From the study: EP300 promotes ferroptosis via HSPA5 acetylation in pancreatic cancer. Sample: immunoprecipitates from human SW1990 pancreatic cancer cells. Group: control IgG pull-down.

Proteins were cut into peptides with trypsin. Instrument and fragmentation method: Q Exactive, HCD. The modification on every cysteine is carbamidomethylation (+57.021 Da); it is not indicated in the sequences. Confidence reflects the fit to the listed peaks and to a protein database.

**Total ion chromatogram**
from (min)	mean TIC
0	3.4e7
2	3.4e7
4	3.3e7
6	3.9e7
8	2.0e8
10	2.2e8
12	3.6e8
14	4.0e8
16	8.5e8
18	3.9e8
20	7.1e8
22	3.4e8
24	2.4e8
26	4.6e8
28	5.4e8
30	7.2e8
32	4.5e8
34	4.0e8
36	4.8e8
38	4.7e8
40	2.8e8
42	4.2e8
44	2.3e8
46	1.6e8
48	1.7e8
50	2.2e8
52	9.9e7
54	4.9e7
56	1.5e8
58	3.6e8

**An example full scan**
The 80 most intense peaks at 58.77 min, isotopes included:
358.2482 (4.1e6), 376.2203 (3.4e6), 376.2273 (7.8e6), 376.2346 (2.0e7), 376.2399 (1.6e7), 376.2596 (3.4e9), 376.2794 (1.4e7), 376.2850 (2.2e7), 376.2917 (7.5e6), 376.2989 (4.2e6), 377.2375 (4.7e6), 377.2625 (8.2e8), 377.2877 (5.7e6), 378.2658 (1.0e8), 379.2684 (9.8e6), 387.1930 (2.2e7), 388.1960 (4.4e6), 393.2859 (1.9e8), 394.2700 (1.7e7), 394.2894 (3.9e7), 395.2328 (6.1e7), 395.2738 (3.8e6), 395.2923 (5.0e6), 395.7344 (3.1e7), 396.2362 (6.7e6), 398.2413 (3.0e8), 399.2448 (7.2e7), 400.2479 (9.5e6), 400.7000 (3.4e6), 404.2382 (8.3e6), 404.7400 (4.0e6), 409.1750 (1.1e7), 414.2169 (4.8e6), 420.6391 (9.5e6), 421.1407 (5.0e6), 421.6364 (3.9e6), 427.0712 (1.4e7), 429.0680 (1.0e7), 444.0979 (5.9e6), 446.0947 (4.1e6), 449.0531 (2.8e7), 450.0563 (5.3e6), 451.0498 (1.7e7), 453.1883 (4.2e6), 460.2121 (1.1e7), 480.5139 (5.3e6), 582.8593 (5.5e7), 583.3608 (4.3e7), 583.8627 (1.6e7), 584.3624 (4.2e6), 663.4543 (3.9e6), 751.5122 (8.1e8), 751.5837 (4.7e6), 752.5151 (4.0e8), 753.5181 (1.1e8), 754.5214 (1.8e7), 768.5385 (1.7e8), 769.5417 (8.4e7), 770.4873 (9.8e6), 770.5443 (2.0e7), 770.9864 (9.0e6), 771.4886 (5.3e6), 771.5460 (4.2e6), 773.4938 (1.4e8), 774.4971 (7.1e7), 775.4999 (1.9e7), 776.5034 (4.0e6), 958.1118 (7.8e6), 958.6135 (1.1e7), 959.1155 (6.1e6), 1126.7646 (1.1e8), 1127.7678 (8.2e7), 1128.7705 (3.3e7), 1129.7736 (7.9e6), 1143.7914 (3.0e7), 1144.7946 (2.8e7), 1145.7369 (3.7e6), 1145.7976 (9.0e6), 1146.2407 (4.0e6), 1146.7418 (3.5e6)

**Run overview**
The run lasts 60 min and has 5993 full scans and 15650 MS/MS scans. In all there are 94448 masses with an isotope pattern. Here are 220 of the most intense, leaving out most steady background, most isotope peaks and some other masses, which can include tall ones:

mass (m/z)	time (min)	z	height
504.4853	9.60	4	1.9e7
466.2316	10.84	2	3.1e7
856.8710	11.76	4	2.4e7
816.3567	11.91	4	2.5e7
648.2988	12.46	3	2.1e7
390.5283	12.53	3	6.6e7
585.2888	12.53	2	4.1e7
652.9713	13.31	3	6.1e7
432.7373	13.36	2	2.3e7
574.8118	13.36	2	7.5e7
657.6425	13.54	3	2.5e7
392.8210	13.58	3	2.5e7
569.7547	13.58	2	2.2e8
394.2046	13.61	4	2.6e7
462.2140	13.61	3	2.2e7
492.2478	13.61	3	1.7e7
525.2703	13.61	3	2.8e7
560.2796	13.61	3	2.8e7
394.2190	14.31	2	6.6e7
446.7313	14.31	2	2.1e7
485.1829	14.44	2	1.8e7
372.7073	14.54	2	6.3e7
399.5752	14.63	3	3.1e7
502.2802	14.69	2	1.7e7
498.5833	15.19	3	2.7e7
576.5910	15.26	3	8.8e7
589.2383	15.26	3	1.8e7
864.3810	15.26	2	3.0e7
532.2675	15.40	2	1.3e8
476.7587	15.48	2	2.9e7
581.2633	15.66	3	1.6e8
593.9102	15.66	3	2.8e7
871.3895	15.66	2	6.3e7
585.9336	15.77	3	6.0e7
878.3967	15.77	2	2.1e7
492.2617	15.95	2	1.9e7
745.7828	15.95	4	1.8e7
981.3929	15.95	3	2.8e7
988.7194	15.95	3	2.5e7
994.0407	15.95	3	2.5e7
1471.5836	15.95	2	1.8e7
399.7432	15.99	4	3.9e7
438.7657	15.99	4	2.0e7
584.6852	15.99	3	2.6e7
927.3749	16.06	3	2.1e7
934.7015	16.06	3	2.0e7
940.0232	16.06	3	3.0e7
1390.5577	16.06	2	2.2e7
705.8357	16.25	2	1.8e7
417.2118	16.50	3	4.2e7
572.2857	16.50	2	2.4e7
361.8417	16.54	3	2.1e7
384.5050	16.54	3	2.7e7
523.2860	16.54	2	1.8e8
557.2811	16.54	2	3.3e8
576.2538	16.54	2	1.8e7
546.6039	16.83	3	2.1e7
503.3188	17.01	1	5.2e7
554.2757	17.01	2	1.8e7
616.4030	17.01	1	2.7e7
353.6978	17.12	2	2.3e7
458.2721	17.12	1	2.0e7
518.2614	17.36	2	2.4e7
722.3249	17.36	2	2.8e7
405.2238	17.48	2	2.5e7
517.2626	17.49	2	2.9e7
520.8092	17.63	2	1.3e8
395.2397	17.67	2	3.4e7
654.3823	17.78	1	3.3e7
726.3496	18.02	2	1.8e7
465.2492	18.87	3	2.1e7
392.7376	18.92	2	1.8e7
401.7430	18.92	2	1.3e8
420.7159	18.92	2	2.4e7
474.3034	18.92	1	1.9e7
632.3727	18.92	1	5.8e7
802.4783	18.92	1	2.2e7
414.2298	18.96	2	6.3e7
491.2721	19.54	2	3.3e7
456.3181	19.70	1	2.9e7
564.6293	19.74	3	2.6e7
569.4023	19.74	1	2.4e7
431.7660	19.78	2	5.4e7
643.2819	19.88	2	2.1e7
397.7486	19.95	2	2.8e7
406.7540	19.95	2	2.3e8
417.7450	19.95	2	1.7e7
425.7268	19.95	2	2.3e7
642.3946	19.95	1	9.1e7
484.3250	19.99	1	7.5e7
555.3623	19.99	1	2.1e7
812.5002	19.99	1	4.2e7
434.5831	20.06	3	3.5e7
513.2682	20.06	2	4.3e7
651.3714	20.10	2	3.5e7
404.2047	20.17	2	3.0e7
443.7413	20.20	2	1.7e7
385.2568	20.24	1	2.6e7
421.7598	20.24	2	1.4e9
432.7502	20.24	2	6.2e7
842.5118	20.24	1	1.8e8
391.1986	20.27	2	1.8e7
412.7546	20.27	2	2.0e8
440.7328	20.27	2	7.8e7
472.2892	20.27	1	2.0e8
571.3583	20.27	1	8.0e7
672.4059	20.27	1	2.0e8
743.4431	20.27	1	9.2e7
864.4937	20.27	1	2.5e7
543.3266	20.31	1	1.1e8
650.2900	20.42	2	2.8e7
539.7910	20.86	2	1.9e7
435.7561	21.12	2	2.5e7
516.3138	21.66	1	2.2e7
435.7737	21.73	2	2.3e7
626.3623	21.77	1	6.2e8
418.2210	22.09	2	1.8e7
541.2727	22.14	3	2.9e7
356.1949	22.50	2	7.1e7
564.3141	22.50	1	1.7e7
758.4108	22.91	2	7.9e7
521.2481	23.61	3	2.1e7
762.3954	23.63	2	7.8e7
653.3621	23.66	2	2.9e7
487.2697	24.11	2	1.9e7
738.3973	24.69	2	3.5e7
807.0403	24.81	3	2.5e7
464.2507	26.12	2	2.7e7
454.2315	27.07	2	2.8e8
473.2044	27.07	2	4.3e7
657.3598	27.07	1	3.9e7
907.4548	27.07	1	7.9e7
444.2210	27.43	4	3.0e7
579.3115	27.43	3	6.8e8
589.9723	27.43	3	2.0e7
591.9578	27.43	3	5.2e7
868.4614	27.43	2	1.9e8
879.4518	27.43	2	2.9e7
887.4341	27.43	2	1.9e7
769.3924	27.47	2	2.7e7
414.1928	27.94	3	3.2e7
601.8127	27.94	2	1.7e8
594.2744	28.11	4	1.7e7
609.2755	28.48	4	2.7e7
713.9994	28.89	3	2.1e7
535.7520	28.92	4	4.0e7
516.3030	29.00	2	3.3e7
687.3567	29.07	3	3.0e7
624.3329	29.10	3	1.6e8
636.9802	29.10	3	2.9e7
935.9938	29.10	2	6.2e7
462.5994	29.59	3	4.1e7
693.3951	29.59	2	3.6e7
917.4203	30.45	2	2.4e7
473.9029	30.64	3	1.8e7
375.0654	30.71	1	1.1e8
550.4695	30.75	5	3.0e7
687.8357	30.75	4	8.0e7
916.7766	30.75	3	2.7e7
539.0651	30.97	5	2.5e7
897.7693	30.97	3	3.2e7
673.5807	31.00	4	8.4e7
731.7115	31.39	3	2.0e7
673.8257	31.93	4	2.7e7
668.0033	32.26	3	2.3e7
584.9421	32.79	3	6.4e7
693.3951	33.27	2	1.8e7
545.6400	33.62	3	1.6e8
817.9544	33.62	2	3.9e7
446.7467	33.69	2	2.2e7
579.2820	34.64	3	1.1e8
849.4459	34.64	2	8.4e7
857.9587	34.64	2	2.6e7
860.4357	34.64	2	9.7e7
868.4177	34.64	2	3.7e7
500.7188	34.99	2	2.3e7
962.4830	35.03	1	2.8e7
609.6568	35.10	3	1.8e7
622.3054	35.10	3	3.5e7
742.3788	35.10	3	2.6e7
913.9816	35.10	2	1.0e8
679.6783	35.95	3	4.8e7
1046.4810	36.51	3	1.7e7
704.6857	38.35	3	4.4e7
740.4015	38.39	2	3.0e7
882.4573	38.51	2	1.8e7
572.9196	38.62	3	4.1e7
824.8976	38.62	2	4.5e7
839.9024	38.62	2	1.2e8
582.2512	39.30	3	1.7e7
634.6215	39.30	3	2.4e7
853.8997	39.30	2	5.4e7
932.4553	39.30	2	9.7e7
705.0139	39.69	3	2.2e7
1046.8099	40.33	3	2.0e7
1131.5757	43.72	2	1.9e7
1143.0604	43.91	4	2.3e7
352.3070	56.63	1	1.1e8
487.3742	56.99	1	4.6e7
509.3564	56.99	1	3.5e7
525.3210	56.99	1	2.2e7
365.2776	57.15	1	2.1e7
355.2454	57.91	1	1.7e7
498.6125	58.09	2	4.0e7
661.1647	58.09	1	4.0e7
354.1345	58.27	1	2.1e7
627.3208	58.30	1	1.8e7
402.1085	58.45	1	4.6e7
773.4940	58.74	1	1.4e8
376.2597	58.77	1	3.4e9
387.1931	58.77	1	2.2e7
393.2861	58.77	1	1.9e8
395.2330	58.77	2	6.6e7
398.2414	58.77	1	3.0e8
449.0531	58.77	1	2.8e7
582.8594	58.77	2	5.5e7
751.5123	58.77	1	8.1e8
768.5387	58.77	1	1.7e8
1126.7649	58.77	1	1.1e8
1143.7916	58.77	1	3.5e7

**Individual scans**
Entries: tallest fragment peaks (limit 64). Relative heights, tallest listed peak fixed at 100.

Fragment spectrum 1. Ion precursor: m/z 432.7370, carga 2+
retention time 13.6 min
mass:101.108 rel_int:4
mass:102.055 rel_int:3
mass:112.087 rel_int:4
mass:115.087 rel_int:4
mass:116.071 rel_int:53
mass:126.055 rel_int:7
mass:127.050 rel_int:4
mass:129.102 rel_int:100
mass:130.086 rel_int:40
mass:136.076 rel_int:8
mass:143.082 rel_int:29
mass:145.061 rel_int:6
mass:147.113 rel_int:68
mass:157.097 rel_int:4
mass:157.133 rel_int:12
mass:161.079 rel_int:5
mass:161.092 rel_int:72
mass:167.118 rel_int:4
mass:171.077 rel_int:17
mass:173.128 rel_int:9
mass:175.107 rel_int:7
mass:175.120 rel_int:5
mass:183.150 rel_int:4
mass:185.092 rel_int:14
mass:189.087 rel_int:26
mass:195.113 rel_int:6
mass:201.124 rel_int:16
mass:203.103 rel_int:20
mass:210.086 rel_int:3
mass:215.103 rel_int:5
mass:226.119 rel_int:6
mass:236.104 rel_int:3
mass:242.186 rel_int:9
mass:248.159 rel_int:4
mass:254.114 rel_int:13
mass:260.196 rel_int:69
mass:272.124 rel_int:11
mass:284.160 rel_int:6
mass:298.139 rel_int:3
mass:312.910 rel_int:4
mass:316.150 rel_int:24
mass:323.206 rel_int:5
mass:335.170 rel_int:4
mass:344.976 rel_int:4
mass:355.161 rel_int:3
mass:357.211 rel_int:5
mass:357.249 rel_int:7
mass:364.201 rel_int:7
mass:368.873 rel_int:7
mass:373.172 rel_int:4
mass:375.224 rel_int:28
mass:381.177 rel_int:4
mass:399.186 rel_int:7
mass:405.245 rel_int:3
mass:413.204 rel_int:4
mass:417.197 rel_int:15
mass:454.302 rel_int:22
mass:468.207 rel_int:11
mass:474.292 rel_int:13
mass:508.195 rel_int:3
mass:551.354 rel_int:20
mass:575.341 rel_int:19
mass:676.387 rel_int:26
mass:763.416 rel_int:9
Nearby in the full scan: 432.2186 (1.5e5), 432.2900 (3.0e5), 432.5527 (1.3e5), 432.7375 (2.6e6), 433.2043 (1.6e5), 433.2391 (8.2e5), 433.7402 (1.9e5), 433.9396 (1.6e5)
Fragment matches: y1 = 147.113 | y2 = 260.196 | y3 = 375.224 | y4 = 474.292 | y5 = 575.341 | y6 = 676.387 | y7 = 763.416 | b2 = 189.087 | y1-H2O = 129.102 | y1-NH3 = 130.086 | y2-H2O = 242.186 | y3-H2O = 357.211 | b2-H2O = 171.077 | b3-H2O = 272.124 | b4-H2O = 373.172 | a2 = 161.092 | int. TV-CO = 173.128 | int. TT-CO = 175.107 | int. TT-H2O = 185.092 | int. TV = 201.124 | int. TT = 203.103 | int. VD = 215.103 | int. TVD-H2O = 298.139 | int. TVD = 316.150 | int. TTVD = 417.197 | Imm-K = 101.108
Match: TSTTVDLK (very high)

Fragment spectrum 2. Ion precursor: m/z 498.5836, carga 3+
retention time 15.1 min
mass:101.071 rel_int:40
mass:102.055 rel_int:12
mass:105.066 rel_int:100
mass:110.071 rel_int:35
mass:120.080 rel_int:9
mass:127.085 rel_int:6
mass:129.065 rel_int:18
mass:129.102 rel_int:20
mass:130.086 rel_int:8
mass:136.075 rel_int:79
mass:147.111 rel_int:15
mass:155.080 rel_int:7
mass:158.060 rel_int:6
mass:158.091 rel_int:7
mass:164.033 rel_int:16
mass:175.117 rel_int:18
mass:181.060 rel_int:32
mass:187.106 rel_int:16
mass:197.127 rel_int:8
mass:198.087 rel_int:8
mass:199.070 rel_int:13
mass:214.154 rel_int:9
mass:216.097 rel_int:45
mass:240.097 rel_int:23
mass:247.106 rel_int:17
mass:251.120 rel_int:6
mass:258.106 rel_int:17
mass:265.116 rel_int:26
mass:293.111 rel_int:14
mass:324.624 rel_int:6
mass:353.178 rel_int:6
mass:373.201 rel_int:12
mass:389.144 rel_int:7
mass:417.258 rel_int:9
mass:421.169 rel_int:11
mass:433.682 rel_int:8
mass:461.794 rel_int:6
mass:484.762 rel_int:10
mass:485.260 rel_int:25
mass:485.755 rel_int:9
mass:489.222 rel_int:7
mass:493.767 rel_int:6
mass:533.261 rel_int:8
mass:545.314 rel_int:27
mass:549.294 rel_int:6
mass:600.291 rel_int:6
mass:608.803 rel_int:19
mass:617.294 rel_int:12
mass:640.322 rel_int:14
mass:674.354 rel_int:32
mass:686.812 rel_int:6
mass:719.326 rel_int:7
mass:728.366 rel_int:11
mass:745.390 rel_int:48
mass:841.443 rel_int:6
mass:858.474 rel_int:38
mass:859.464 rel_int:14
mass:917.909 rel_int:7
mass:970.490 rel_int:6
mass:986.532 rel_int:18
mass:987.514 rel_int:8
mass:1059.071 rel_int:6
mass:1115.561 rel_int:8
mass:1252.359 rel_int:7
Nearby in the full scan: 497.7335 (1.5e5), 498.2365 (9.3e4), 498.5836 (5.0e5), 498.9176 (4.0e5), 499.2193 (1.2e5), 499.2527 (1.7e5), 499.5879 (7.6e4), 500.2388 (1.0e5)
Fragment matches: y1 = 147.111 | y3 = 417.258 | y4 = 545.314 | y5 = 674.354 | y6 = 745.390 | y6++ = 373.201 | y7 = 858.474 | y8 = 986.532 | y8++ = 493.767 | y9 = 1115.561 | b2 = 216.097 | y1-H2O = 129.102 | y1-NH3 = 130.086 | y6-NH3 = 728.366 | y7-NH3 = 841.443 | y8-H2O++ = 484.762 | y8-NH3++ = 485.260 | y9-H2O++ = 549.294 | b2-H2O = 198.087 | b2-NH3 = 199.070 | int. QYE = 421.169 | Imm-Q = 101.071 | Imm-E = 102.055 | Imm-Y = 136.075
Match: SQYEQLAEQNRK (very high)
Source protein: Keratin, type I cytoskeletal 10 (KRT10, P13645) (or a close relative), a common contaminant

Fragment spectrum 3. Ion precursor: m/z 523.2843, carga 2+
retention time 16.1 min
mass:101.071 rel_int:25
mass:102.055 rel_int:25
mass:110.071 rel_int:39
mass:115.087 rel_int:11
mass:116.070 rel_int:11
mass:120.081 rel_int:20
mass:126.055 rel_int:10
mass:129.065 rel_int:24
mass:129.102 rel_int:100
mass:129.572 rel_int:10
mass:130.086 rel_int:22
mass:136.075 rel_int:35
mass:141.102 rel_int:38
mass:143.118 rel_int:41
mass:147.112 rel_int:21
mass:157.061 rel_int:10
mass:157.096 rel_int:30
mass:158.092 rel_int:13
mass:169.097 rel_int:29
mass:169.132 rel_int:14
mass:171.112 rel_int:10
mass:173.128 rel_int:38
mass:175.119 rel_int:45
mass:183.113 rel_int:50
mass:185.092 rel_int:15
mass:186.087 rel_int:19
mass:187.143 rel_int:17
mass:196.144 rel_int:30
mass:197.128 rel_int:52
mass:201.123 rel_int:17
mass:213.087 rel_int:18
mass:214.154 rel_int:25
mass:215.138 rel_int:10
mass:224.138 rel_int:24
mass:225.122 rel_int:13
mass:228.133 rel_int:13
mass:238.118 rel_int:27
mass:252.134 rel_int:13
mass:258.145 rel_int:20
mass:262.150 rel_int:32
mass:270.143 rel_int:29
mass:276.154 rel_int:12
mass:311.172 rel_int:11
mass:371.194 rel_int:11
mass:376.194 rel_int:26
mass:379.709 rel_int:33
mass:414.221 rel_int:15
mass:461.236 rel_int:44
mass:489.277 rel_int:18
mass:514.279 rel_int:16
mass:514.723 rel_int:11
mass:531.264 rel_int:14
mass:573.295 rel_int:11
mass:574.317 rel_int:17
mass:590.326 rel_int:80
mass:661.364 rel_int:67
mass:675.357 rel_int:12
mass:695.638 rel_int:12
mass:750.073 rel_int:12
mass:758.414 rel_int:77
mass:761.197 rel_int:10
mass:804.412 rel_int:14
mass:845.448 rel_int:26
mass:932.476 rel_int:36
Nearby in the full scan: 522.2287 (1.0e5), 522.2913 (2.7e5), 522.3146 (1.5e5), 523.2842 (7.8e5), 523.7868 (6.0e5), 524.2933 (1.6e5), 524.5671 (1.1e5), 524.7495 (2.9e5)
Fragment matches: y1 = 175.119 | y2 = 262.150 | y3 = 376.194 | y4 = 489.277 | y5 = 590.326 | y6 = 661.364 | y7 = 758.414 | y7++ = 379.709 | y8 = 845.448 | y9 = 932.476 | b2 = 201.123 | y1-NH3 = 158.092 | y5-NH3 = 573.295 | y7-NH3++ = 371.194 | y8-H2O++ = 414.221 | b2-H2O = 183.113 | b3-H2O = 270.143 | a2 = 173.128 | precursor-H2O++ = 514.279
Match: LSSPATLNSR (very high)
Source protein: Trypsin (P00761, Sus scrofa), a common contaminant

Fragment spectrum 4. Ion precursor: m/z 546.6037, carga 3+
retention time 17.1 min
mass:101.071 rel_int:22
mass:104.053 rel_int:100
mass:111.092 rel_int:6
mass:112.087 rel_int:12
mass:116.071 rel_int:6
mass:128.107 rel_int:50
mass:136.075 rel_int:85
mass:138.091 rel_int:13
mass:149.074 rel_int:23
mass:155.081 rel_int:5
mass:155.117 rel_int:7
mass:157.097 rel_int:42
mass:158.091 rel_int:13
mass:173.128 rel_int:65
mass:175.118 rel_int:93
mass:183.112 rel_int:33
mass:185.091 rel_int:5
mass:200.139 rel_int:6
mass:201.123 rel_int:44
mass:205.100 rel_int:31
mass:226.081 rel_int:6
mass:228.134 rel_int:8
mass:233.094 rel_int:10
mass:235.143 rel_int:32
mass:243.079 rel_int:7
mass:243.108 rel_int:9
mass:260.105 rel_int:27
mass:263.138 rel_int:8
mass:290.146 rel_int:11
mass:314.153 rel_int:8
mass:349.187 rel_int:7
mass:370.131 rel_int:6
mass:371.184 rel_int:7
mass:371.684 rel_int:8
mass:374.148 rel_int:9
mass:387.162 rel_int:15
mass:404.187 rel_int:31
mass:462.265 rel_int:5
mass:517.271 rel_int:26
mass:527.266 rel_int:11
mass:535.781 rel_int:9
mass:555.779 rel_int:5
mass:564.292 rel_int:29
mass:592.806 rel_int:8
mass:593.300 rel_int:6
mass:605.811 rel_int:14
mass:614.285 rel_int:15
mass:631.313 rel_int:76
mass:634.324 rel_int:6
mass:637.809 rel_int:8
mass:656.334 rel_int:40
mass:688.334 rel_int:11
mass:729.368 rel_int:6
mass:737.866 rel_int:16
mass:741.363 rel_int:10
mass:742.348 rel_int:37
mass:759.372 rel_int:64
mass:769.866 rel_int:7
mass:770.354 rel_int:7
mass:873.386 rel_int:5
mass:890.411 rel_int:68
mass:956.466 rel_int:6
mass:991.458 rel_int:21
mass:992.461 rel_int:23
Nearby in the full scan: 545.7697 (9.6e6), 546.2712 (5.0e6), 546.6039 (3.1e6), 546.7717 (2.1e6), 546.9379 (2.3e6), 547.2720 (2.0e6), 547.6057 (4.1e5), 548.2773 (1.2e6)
Fragment matches: y1 = 175.118 | y4 = 462.265 | y9++ = 535.781 | y10++ = 564.292 | y11++ = 637.809 | y12++ = 688.334 | y13++ = 769.866 | b2 = 263.138 | y1-NH3 = 158.091 | y9-NH3++ = 527.266 | y10-NH3++ = 555.779 | y11-CH4SO++ = 605.811 | y12-CH4SO++ = 656.334 | y13-CH4SO++ = 737.866 | a2 = 235.143 | Imm-M = 104.053 | Imm-R-NH3 = 112.087 | Imm-Y = 136.075
Match: VYTM(+15.99)GPPREELSSR (very high)

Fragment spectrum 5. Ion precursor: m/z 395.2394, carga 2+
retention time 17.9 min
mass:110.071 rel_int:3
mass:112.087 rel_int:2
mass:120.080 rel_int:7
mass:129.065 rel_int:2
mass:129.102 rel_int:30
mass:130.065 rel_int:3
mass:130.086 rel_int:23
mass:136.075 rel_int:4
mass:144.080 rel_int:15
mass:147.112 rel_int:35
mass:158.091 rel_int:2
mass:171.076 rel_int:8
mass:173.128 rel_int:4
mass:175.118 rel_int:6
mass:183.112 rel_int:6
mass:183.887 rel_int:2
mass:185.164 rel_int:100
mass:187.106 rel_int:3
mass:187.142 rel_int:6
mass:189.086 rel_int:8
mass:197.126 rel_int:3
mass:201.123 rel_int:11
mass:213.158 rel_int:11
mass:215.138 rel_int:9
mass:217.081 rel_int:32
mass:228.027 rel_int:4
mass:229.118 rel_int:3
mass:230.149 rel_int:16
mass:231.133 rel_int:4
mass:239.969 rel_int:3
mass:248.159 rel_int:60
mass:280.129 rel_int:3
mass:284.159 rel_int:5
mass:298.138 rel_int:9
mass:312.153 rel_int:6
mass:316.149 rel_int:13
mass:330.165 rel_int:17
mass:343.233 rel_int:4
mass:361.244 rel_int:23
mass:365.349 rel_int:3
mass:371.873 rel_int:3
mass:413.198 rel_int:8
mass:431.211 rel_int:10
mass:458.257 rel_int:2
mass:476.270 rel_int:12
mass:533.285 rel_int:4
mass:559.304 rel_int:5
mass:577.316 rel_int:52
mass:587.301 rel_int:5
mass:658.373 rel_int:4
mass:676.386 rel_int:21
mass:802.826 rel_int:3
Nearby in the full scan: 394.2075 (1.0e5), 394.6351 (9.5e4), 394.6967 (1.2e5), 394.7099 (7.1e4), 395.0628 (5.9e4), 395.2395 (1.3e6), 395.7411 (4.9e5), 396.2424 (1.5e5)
Fragment matches: y1 = 147.112 | y2 = 248.159 | y3 = 361.244 | y4 = 476.270 | y5 = 577.316 | y6 = 676.386 | b2 = 213.158 | y1-H2O = 129.102 | y1-NH3 = 130.086 | y2-H2O = 230.149 | y2-NH3 = 231.133 | y3-H2O = 343.233 | y4-H2O = 458.257 | y5-H2O = 559.304 | y6-H2O = 658.373 | a2 = 185.164 | int. VT-CO = 173.128 | int. VT-H2O = 183.112 | int. LT-CO = 187.142 | int. TD-CO = 189.086 | int. LT-H2O = 197.126 | int. VT = 201.123 | int. LT = 215.138 | int. TD = 217.081 | int. DL = 229.118 | int. VTD-H2O = 298.138 | int. TDL-H2O = 312.153 | int. VTD = 316.149 | int. TDL = 330.165 | int. TDLT = 431.211
Match: LVTDLTK (very high)
Source protein: Albumin (ALB, P02769, Bos taurus), a common contaminant

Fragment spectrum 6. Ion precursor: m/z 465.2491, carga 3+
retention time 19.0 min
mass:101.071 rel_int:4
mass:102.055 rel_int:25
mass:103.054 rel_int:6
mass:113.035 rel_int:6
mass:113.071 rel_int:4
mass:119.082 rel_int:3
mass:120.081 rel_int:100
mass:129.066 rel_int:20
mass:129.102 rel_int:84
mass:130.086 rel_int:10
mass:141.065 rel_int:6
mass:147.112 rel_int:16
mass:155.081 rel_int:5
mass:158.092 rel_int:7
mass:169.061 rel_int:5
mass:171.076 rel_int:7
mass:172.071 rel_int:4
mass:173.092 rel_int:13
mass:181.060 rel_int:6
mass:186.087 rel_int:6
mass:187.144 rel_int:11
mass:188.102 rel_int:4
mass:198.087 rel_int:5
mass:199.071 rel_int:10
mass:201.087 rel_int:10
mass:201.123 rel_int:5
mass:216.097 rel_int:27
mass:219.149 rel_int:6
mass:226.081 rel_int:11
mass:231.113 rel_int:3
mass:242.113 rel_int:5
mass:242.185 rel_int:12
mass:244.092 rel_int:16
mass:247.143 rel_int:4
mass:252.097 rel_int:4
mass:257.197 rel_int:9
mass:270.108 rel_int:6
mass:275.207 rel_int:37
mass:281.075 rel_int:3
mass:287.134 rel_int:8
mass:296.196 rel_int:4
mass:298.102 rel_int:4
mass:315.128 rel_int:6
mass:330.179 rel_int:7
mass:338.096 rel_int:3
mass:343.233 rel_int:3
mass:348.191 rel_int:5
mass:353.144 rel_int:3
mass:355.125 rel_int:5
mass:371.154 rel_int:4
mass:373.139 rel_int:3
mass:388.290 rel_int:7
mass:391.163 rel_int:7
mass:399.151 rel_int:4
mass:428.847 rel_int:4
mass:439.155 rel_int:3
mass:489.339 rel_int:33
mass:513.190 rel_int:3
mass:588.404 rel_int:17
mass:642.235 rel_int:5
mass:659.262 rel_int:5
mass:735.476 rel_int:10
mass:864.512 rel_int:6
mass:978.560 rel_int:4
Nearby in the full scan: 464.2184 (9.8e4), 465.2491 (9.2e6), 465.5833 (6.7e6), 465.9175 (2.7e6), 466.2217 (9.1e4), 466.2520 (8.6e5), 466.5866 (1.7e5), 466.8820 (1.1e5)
Fragment matches: y1 = 147.112 | y2 = 275.207 | y3 = 388.290 | y4 = 489.339 | y5 = 588.404 | y6 = 735.476 | y7 = 864.512 | y8 = 978.560 | b2 = 216.097 | b3 = 287.134 | b6 = 659.262 | y1-H2O = 129.102 | y1-NH3 = 130.086 | y2-H2O = 257.197 | b2-H2O = 198.087 | b2-NH3 = 199.071 | b3-NH3 = 270.108 | b4-NH3 = 399.151 | b5-NH3 = 513.190 | b6-NH3 = 642.235 | a2 = 188.102 | int. NA-CO = 158.092 | int. AE-CO = 173.092 | int. NA = 186.087 | int. AE = 201.087 | int. VT = 201.123 | int. FV-CO = 219.149 | int. EN-H2O = 226.081 | int. IK = 242.185 | int. EN = 244.092 | int. FV = 247.143 | int. NAE = 315.128 | int. FVT-H2O = 330.179 | int. TIK = 343.233 | int. FVT = 348.191 | int. NEF = 391.163 | Imm-E = 102.055 | Imm-F = 120.081
Match: TNAENEFVTIKK (very high)
Source protein: Keratin, type II cytoskeletal 1 (KRT1, P04264) (or a close relative), a common contaminant

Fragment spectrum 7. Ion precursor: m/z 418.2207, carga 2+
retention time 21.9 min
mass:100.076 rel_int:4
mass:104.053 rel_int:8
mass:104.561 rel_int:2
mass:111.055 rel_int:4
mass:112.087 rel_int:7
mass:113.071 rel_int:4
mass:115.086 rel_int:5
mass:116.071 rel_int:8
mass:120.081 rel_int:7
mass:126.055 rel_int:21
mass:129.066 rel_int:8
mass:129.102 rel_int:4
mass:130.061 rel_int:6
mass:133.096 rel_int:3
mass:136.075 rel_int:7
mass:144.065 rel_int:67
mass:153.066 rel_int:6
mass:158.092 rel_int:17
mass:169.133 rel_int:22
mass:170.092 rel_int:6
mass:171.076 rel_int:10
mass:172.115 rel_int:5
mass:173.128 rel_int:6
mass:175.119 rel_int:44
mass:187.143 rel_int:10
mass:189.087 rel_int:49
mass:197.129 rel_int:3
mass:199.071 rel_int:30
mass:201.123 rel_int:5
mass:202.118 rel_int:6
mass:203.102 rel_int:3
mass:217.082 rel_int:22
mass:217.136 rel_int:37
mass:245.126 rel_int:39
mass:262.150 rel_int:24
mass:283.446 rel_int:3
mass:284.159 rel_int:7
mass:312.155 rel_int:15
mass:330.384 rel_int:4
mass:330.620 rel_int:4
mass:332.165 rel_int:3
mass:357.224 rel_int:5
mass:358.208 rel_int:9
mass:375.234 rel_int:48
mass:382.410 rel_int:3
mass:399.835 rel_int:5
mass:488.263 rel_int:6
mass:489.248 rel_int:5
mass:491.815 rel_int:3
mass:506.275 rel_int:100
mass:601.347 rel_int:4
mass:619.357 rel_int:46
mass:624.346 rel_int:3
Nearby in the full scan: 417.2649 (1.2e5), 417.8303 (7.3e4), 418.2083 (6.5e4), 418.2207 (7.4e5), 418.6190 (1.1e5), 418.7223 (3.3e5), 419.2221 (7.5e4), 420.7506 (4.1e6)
Fragment matches: y1 = 175.119 | y2 = 262.150 | y3 = 375.234 | y4 = 506.275 | y5 = 619.357 | b2 = 217.082 | y1-NH3 = 158.092 | y2-NH3 = 245.126 | y3-H2O = 357.224 | y3-NH3 = 358.208 | y4-H2O = 488.263 | y4-NH3 = 489.248 | y5-H2O = 601.347 | b2-H2O = 199.071 | b3-H2O = 312.155 | a2 = 189.087 | int. IS-CO = 173.128 | int. IS = 201.123 | int. MIS = 332.165 | Imm-M = 104.053 | Imm-R-NH3 = 112.087
Match: DTLMISR (high)

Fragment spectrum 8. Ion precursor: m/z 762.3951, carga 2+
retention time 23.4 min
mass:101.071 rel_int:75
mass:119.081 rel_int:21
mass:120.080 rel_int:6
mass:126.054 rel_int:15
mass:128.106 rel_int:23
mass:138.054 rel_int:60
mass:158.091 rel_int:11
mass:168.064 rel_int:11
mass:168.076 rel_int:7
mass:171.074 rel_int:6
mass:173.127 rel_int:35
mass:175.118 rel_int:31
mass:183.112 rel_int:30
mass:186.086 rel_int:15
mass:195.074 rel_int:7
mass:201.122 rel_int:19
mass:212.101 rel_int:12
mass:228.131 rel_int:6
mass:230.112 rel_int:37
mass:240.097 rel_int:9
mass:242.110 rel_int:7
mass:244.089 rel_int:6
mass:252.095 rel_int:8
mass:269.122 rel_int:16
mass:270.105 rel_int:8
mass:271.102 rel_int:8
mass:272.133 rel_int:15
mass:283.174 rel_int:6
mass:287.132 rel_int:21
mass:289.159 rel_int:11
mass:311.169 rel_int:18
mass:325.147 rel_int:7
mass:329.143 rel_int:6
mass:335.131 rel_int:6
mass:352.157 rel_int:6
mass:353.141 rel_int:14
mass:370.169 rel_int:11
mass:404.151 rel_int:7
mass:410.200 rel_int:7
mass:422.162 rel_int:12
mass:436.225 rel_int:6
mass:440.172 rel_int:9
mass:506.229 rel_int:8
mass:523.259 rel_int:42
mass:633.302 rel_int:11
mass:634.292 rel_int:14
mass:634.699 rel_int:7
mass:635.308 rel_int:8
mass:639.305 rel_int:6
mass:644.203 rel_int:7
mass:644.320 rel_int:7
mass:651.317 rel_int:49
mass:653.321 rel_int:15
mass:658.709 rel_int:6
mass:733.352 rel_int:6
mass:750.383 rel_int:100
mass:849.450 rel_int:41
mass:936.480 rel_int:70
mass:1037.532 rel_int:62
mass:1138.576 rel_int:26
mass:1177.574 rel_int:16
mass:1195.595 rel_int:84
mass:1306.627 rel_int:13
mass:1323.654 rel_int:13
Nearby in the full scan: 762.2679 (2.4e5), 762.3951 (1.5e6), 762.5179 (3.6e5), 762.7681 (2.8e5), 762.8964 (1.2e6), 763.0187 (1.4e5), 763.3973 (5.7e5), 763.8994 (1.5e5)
Fragment matches: y1 = 175.118 | y2 = 289.159 | y3 = 436.225 | y4 = 523.259 | y5 = 651.317 | y6 = 750.383 | y7 = 849.450 | y8 = 936.480 | y9 = 1037.532 | y10 = 1138.576 | y11 = 1195.595 | y12 = 1323.654 | b2 = 201.122 | y1-NH3 = 158.091 | y2-NH3 = 272.133 | y4-NH3 = 506.229 | y5-H2O = 633.302 | y5-NH3 = 634.292 | y6-NH3 = 733.352 | y12-NH3 = 1306.627 | y12-H2O++ = 653.321 | b2-H2O = 183.112 | b3-H2O = 311.169 | a2 = 173.127 | int. QG = 186.086 | int. TQ-H2O = 212.101 | int. VQ = 228.131 | int. TQ = 230.112 | int. TQG-H2O = 269.122 | int. TQG = 287.132 | Imm-Q = 101.071 | Imm-F = 120.080
Match: VTQGTTSVVQSFNR (very high)

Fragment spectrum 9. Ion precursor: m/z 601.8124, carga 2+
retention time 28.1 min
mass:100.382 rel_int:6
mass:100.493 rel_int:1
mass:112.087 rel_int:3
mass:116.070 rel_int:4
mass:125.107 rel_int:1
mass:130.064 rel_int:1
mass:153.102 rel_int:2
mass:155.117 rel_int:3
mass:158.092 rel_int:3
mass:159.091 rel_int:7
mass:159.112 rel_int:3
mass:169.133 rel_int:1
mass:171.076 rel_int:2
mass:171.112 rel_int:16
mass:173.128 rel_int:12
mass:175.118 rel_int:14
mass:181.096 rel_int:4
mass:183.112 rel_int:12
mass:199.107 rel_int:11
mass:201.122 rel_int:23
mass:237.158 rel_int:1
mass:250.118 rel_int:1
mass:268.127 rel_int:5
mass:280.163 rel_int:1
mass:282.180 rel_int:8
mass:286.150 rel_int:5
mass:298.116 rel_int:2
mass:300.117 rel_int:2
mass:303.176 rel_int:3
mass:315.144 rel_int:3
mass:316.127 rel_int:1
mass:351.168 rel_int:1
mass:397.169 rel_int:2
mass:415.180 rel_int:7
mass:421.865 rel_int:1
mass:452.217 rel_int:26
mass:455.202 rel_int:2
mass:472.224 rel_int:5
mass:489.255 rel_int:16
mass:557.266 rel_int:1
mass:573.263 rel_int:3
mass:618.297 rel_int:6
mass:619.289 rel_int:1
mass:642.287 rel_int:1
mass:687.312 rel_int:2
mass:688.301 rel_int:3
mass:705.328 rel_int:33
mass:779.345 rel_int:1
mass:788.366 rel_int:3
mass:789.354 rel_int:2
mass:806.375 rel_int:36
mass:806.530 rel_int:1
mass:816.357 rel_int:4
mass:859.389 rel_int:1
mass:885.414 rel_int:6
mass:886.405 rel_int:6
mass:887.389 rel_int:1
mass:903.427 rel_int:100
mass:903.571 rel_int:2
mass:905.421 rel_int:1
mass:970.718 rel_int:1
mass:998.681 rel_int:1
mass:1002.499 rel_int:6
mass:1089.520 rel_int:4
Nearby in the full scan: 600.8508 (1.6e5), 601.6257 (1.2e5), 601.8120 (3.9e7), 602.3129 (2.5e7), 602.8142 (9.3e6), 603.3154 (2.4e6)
Fragment matches: y1 = 175.118 | y2 = 303.176 | y3 = 489.255 | y4 = 618.297 | y5 = 705.328 | y6 = 806.375 | y7 = 903.427 | y7++ = 452.217 | y8 = 1002.499 | y9 = 1089.520 | b2 = 201.122 | y1-NH3 = 158.092 | y2-NH3 = 286.150 | y3-NH3 = 472.224 | y5-H2O = 687.312 | y5-NH3 = 688.301 | y6-H2O = 788.366 | y6-NH3 = 789.354 | y7-H2O = 885.414 | y7-NH3 = 886.405 | b2-H2O = 183.112 | b3-H2O = 282.180 | a2 = 173.128 | int. PT-CO = 171.112 | int. PT-H2O = 181.096 | int. PT = 199.107 | int. EW-H2O = 298.116 | int. WQ = 315.144 | int. EW = 316.127 | int. PTSE = 415.180 | Imm-R-NH3 = 112.087 | Imm-W = 159.091
Match: LSVPTSEWQR (very high)

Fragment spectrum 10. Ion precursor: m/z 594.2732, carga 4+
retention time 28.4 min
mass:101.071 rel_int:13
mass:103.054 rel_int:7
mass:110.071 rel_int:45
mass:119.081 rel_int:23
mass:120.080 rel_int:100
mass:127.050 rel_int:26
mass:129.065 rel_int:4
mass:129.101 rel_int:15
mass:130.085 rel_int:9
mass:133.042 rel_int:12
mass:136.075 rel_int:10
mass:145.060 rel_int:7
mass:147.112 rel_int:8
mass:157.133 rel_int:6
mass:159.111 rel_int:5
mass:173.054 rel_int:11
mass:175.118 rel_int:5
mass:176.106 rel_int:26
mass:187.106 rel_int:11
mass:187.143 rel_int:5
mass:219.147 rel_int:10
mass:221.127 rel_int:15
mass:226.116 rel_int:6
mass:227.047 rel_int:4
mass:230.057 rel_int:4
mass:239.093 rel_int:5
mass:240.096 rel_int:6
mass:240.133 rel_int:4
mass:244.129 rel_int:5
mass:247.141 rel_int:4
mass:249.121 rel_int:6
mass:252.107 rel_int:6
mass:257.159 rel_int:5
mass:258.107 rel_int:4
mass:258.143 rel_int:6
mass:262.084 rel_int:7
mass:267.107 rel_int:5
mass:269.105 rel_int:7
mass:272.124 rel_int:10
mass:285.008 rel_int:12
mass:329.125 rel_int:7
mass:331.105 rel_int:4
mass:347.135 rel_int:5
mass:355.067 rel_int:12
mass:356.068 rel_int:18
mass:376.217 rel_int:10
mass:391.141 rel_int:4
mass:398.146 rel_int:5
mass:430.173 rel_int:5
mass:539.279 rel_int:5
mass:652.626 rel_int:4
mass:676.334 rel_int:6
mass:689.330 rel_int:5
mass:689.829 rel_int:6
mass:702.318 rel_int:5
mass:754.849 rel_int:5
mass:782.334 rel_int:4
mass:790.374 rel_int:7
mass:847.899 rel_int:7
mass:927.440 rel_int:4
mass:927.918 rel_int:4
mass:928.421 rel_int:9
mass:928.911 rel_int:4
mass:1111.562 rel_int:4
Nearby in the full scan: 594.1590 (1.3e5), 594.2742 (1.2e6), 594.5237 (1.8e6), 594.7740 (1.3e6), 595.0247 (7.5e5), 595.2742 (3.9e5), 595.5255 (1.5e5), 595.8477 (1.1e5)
Fragment matches: y1 = 147.112 | y3 = 376.217 | y4 = 539.279 | y5 = 676.334 | y5+++ = 226.116 | y6 = 790.374 | y7 = 927.440 | y9 = 1111.562 | y11++ = 689.330 | y12++ = 754.849 | y14++ = 847.899 | y15++ = 927.918 | y16+++ = 652.626 | b2 = 173.054 | b3 = 272.124 | y1-H2O = 129.101 | y1-NH3 = 130.085 | y2-H2O = 257.159 | y2-NH3 = 258.143 | a2 = 145.060 | a3 = 244.129 | int. SV-CO = 159.111 | int. SV = 187.106 | int. VF-CO = 219.147 | int. FT-CO = 221.127 | int. VF = 247.141 | int. FT = 249.121 | int. HN = 252.107 | int. TC = 262.084 | int. HE = 267.107 | int. MH = 269.105 | int. CSV-H2O = 329.125 | int. CSV = 347.135 | int. MHE = 398.146 | Imm-Q = 101.071 | Imm-H = 110.071 | Imm-F = 120.080 | Imm-C(cam) = 133.042 | Imm-Y = 136.075 | y11++ M+1 = 689.829
Match: GDVFTCSVMHEALHNHYTQK (very high)

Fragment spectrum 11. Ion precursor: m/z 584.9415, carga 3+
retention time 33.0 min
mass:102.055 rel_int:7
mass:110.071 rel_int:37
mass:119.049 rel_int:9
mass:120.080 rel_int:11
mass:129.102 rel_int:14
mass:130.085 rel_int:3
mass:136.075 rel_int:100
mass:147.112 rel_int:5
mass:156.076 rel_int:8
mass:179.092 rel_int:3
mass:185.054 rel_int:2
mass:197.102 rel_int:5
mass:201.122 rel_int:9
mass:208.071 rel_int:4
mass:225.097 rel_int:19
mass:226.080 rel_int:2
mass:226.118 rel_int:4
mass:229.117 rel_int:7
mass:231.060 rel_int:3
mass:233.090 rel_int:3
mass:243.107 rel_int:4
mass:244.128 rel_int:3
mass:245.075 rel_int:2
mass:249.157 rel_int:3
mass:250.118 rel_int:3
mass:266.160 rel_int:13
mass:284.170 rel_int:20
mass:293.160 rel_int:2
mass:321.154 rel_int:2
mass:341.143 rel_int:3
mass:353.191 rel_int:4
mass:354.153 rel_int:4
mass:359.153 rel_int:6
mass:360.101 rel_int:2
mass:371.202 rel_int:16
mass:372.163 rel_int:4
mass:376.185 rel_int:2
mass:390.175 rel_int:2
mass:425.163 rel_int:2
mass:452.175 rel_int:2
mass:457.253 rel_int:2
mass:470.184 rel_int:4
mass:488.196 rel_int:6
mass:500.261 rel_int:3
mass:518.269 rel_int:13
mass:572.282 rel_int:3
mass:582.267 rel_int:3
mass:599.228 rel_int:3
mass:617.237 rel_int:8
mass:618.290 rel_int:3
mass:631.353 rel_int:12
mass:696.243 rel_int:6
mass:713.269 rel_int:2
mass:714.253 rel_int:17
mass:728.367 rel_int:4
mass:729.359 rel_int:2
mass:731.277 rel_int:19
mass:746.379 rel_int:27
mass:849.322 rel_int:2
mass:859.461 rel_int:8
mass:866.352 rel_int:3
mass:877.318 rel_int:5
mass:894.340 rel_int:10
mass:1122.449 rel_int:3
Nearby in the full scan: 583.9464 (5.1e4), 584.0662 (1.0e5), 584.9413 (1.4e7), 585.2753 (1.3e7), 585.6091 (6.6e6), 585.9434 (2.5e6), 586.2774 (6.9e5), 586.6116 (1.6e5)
Fragment matches: y1 = 147.112 | y2 = 284.170 | y3 = 371.202 | y4 = 518.269 | y5 = 631.353 | y6 = 746.379 | y7 = 859.461 | b2 = 244.128 | b3 = 359.153 | b4 = 488.196 | b5 = 617.237 | b6 = 731.277 | b7 = 894.340 | b9 = 1122.449 | y1-H2O = 129.102 | y1-NH3 = 130.085 | y2-H2O = 266.160 | y3-H2O = 353.191 | y4-H2O = 500.261 | y6-H2O = 728.367 | b2-H2O = 226.118 | b3-H2O = 341.143 | b4-H2O = 470.184 | b5-H2O = 599.228 | b6-H2O = 713.269 | b6-NH3 = 714.253 | b7-NH3 = 877.318 | a7 = 866.352 | int. SH-CO = 197.102 | int. LD-CO = 201.122 | int. SH = 225.097 | int. LD = 229.117 | int. DD = 231.060 | int. DE = 245.075 | int. FSH-H2O = 354.153 | int. DDE = 360.101 | int. FSH = 372.163 | int. DLF = 376.185 | Imm-E = 102.055 | Imm-H = 110.071 | Imm-F = 120.080 | Imm-Y = 136.075
Match: KDDEENYLDLFSHK (very high)
Source protein: KH domain-containing, RNA-binding, signal transduction-associated protein 1 (KHDRBS1, Q07666)

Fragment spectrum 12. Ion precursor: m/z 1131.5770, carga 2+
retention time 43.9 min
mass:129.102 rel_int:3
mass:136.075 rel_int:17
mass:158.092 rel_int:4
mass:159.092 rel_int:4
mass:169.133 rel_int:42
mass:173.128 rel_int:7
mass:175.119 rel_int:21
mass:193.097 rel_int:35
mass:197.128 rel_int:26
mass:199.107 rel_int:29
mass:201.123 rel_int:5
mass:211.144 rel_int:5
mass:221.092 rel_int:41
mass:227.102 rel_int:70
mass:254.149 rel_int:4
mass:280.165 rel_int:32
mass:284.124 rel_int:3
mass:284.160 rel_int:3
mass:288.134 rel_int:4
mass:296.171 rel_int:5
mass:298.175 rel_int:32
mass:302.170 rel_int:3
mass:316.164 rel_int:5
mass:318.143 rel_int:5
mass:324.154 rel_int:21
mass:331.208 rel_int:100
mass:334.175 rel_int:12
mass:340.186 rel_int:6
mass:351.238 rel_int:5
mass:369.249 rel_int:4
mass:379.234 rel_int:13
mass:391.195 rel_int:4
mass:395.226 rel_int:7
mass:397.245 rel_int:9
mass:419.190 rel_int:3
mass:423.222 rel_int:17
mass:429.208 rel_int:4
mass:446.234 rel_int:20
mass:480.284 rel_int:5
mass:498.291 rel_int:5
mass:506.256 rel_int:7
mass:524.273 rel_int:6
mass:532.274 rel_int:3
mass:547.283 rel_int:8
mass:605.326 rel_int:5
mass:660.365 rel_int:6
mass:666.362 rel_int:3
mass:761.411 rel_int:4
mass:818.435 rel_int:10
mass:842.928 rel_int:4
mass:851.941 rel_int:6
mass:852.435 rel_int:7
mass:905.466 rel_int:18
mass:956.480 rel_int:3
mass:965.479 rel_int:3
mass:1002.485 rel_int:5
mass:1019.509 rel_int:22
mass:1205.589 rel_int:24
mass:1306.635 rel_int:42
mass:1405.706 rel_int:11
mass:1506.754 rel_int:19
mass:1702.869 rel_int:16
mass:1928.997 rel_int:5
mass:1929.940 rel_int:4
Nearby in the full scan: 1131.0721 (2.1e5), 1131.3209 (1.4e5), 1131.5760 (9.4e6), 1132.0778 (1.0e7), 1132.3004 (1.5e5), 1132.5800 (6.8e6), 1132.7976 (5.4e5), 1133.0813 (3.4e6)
Fragment matches: y1 = 175.119 | y3 = 331.208 | y4 = 446.234 | y5 = 547.283 | y6 = 660.365 | y7 = 761.411 | y8 = 818.435 | y9 = 905.466 | y10 = 1019.509 | y11 = 1205.589 | y12 = 1306.635 | y13 = 1405.706 | y14 = 1506.754 | y16 = 1702.869 | y16++ = 851.941 | b2 = 221.092 | b3 = 334.175 | y1-NH3 = 158.092 | y4-NH3 = 429.208 | y10-NH3 = 1002.485 | y16-H2O++ = 842.928 | y18-NH3++ = 956.480 | b3-H2O = 316.164 | a2 = 193.097 | int. PV-CO = 169.133 | int. VT-CO = 173.128 | int. PV = 197.128 | int. PE-CO = 199.107 | int. VT = 201.123 | int. LP = 211.144 | int. PE = 227.102 | int. PVT-H2O = 280.165 | int. TVT-H2O = 284.160 | int. TW = 288.134 | int. PVT = 298.175 | int. TVT = 302.170 | int. PEP = 324.154 | int. LPE = 340.186 | int. PVTV = 397.245 | int. PEPV = 423.222 | int. PVTVT = 498.291 | int. PEPVT = 524.273 | Imm-Y = 136.075 | Imm-W = 159.092 | y16++ M+1 = 852.435
Match: GYLPEPVTVTWNSGTLTN(+0.98)GVR (very high)

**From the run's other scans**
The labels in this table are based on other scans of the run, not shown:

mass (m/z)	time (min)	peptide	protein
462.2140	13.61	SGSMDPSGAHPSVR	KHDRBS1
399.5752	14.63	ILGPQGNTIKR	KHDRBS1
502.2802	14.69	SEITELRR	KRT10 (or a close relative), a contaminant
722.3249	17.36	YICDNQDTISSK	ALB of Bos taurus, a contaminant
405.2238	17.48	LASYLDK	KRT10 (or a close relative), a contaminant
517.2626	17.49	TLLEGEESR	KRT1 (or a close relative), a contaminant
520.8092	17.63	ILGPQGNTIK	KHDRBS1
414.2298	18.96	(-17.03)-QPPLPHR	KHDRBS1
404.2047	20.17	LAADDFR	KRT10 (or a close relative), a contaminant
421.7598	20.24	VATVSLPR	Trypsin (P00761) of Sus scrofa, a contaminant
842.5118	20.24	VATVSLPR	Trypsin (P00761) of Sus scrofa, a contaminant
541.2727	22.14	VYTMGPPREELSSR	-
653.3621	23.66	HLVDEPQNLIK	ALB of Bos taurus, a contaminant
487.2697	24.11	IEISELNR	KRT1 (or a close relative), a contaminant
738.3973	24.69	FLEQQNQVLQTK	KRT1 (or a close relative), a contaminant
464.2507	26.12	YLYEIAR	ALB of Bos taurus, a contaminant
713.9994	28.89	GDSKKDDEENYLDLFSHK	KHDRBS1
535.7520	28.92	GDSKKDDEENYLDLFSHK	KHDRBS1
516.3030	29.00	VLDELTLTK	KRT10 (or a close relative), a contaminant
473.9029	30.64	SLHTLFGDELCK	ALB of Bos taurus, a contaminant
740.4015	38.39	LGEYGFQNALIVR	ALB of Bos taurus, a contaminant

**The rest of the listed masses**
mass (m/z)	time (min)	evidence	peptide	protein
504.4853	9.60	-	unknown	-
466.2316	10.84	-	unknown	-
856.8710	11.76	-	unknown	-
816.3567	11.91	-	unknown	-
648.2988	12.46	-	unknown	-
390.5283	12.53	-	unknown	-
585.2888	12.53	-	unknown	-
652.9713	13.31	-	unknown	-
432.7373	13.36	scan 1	TSTTVDLK	-
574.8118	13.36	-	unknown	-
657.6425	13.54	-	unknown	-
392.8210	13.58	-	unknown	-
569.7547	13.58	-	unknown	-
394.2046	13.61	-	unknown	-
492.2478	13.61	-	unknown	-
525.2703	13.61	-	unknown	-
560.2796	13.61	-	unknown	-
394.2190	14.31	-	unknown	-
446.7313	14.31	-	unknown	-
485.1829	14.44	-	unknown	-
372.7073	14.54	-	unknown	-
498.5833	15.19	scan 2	SQYEQLAEQNRK	KRT10 (or a close relative), a contaminant
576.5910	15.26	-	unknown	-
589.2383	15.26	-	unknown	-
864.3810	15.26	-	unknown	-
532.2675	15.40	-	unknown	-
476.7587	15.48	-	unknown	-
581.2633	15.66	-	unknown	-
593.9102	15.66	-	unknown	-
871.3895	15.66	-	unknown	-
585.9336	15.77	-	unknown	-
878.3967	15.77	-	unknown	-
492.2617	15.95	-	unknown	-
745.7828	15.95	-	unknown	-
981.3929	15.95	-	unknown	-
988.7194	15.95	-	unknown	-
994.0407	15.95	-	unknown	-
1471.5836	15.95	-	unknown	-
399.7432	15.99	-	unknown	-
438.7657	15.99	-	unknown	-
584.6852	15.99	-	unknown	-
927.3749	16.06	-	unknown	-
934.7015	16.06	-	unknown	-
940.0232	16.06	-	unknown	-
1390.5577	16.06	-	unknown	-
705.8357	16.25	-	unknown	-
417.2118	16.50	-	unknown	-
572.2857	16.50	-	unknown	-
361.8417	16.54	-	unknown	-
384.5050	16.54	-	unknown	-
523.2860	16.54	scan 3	LSSPATLNSR	Trypsin (P00761) of Sus scrofa, a contaminant
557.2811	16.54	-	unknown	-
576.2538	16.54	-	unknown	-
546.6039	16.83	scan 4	VYTM(+15.99)GPPREELSSR	-
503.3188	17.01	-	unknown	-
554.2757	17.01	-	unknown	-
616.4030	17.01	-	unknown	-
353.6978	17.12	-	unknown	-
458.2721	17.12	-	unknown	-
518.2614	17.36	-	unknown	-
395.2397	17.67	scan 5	LVTDLTK	ALB of Bos taurus, a contaminant
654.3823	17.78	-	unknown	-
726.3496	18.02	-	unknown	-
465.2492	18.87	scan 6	TNAENEFVTIKK	KRT1 (or a close relative), a contaminant
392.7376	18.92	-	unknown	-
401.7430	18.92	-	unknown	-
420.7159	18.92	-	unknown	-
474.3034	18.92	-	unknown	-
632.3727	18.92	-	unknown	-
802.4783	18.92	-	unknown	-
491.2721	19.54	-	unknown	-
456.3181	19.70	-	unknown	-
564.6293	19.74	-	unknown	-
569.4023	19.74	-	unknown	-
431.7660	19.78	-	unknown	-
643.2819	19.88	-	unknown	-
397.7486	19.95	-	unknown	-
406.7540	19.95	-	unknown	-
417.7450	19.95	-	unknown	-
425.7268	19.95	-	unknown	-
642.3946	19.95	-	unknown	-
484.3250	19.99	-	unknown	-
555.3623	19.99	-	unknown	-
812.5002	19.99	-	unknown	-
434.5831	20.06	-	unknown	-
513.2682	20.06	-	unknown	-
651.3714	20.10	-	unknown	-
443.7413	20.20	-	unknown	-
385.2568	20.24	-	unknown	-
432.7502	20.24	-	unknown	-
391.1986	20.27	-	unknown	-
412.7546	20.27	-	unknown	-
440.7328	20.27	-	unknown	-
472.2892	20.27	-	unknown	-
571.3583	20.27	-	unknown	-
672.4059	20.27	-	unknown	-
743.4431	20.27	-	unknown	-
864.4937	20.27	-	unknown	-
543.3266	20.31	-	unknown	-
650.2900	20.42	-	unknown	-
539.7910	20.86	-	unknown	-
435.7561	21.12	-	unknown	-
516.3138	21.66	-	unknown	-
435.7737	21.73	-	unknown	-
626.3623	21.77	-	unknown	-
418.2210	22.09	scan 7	DTLMISR	-
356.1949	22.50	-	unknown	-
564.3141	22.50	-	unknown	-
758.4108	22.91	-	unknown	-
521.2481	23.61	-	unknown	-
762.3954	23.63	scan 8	VTQGTTSVVQSFNR	-
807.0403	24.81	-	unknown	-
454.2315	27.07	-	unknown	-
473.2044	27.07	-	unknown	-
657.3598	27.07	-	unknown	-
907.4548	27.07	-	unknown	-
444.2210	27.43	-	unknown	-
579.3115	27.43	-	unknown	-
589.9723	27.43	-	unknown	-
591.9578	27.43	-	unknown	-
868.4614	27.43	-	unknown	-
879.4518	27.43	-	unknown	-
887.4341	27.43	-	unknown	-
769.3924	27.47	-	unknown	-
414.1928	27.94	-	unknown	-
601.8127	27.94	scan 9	LSVPTSEWQR	-
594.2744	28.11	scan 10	GDVFTCSVMHEALHNHYTQK	-
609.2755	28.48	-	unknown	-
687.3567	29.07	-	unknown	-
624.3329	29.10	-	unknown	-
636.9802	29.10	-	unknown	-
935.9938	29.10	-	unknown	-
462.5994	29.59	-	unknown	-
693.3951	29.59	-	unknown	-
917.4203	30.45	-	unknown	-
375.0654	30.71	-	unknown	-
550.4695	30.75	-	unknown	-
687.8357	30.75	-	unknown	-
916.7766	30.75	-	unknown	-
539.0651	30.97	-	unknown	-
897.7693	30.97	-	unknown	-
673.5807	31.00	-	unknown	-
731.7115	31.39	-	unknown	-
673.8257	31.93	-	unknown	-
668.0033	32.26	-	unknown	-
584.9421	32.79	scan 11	KDDEENYLDLFSHK	KHDRBS1
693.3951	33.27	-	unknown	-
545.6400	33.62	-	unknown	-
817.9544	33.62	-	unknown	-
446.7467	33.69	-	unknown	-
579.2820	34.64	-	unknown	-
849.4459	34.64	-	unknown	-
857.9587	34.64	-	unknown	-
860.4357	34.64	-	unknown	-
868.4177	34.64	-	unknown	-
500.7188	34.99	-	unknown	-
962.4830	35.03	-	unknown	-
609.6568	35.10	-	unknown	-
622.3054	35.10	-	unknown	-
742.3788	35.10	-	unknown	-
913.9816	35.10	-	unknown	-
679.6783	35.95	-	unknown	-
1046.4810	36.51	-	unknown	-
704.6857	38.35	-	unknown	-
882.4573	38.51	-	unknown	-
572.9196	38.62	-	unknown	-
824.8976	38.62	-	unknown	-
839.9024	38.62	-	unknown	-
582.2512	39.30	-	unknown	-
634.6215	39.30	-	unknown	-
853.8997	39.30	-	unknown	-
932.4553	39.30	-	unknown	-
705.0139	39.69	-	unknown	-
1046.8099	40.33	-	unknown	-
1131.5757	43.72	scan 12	GYLPEPVTVTWNSGTLTN(+0.98)GVR	-
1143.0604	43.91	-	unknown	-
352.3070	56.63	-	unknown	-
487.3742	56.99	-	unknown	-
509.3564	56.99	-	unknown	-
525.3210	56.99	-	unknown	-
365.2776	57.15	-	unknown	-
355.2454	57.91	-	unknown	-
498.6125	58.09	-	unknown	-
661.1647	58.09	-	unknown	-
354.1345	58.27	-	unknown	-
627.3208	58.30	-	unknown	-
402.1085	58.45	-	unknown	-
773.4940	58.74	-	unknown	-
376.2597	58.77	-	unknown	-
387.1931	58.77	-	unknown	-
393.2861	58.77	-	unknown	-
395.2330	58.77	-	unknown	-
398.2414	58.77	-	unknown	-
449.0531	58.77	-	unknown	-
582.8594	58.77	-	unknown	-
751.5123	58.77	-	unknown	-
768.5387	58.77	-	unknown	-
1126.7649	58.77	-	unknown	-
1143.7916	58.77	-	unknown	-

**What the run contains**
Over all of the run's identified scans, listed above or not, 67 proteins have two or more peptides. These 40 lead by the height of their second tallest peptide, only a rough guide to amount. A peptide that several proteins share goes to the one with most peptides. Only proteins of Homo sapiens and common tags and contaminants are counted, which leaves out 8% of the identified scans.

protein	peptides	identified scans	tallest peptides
Trypsin (P00761, Sus scrofa), a common contaminant	2	13	1.4e9 1.8e8
KH domain-containing, RNA-binding, signal transduction-associated protein 1 (KHDRBS1, Q07666)	16	48	1.3e8 6.4e7 6.3e7
Keratin, type II cytoskeletal 1 (KRT1, P04264), a common contaminant	37	68	5.1e7 3.5e7 2.9e7
Albumin (ALB, P02769, Bos taurus), a common contaminant	41	75	4.6e7 3.4e7 3.0e7
Keratin, type I cytoskeletal 10 (KRT10, P13645), a common contaminant	35	53	3.3e7 3.0e7 2.8e7
Keratin, type I cytoskeletal 9 (KRT9, P35527), a common contaminant	18	27	1.4e7 1.1e7 8.0e6
Keratin, type II cytoskeletal 2 epidermal (KRT2, P35908), a common contaminant	27	36	1.3e7 9.4e6 8.9e6
Immunoglobulin G-binding protein G (spg, P06654, Streptococcus sp.), a common contaminant	3	5	1.1e7 5.4e6 0
ATP-dependent RNA helicase DDX1 (DDX1, Q92499)	20	25	3.9e6 3.5e6 3.4e6
RNA-splicing ligase RtcB homolog (RTCB, Q9Y3I0)	11	17	4.6e6 3.5e6 1.7e6
Actin, cytoplasmic 2 (ACTG1, P63261) (or a close relative)	11	12	5.0e6 3.4e6 3.3e6
Dermcidin (DCD, P81605), a common contaminant	4	4	4.3e6 3.4e6 2.9e6
Keratin, type I cytoskeletal 14 (KRT14, P02533), a common contaminant	10	12	3.5e6 3.0e6 1.3e6
RNA transcription, translation and transport factor protein (RTRAF, Q9Y224)	13	15	2.5e6 2.4e6 2.0e6
Keratin, type II cytoskeletal 5 (KRT5, P13647), a common contaminant	11	11	2.7e6 2.2e6 1.6e6
RNA-binding protein FUS (FUS, P35637)	2	2	2.1e6 1.9e6
Alpha-2-HS-glycoprotein (AHSG, P12763, Bos taurus), a common contaminant	4	4	1.9e6 1.8e6 1.6e6
Tubulin alpha-1B chain (TUBA1B, P68363) (or a close relative)	9	10	2.0e6 1.7e6 1.5e6
Elongation factor 1-alpha 1 (EEF1A1, P68104) (or a close relative)	7	8	2.3e6 1.7e6 1.1e6
ATP-dependent RNA helicase DDX3X (DDX3X, O00571)	18	19	2.3e6 1.6e6 1.5e6
RNA-binding protein 14 (RBM14, Q96PK6)	12	14	1.3e6 1.3e6 1.1e6
Polyadenylate-binding protein 1 (PABPC1, P11940)	8	9	1.4e6 1.3e6 1.1e6
Protein FAM98A (FAM98A, Q8NCA5)	5	6	2.7e6 1.3e6 1.2e6
Splicing factor, proline- and glutamine-rich (SFPQ, P23246)	5	5	1.6e6 1.3e6 1.0e6
Protein transport protein Sec16A (SEC16A, O15027)	9	9	1.2e6 9.9e5 8.6e5
Alpha-1-antiproteinase (SERPINA1, P34955, Bos taurus), a common contaminant	4	4	9.9e5 9.8e5 6.9e5
Tubulin beta chain (TUBB, P07437)	9	10	1.6e6 9.2e5 9.2e5
Glyceraldehyde-3-phosphate dehydrogenase (GAPDH, P04406)	3	3	1.1e6 8.9e5 5.2e5
Ubiquitin-associated protein 2-like (UBAP2L, Q14157)	4	4	1.3e6 8.7e5 8.3e5
Myosin-9 (MYH9, P35579)	12	13	9.0e5 8.2e5 7.5e5
YLP motif-containing protein 1 (YLPM1, P49750)	6	6	1.3e6 8.0e5 6.6e5
Heat shock cognate 71 kDa protein (HSPA8, P11142)	5	5	9.3e5 7.9e5 6.0e5
Transthyretin (TTR, O46375, Bos taurus), a common contaminant	4	5	4.1e6 7.9e5 3.4e5
Heterogeneous nuclear ribonucleoprotein H (HNRNPH1, P31943)	5	7	1.5e6 7.7e5 6.5e5
X-ray repair cross-complementing protein 5 (XRCC5, P13010)	4	4	9.3e5 7.7e5 5.8e5
Keratin, type I cytoskeletal 18 (KRT18, P05783)	2	2	1.2e6 7.7e5
Calumenin (CALU, O43852)	6	6	2.5e6 6.5e5 4.4e5
Keratin, type I cytoskeletal 16 (KRT16, P08779), a common contaminant	4	4	1.2e6 6.4e5 5.3e5
Small ribosomal subunit protein uS13 (RPS18, P62269)	2	2	9.4e5 6.4e5
ADP/ATP translocase 2 (SLC25A5, P05141)	4	4	8.8e5 6.3e5 5.8e5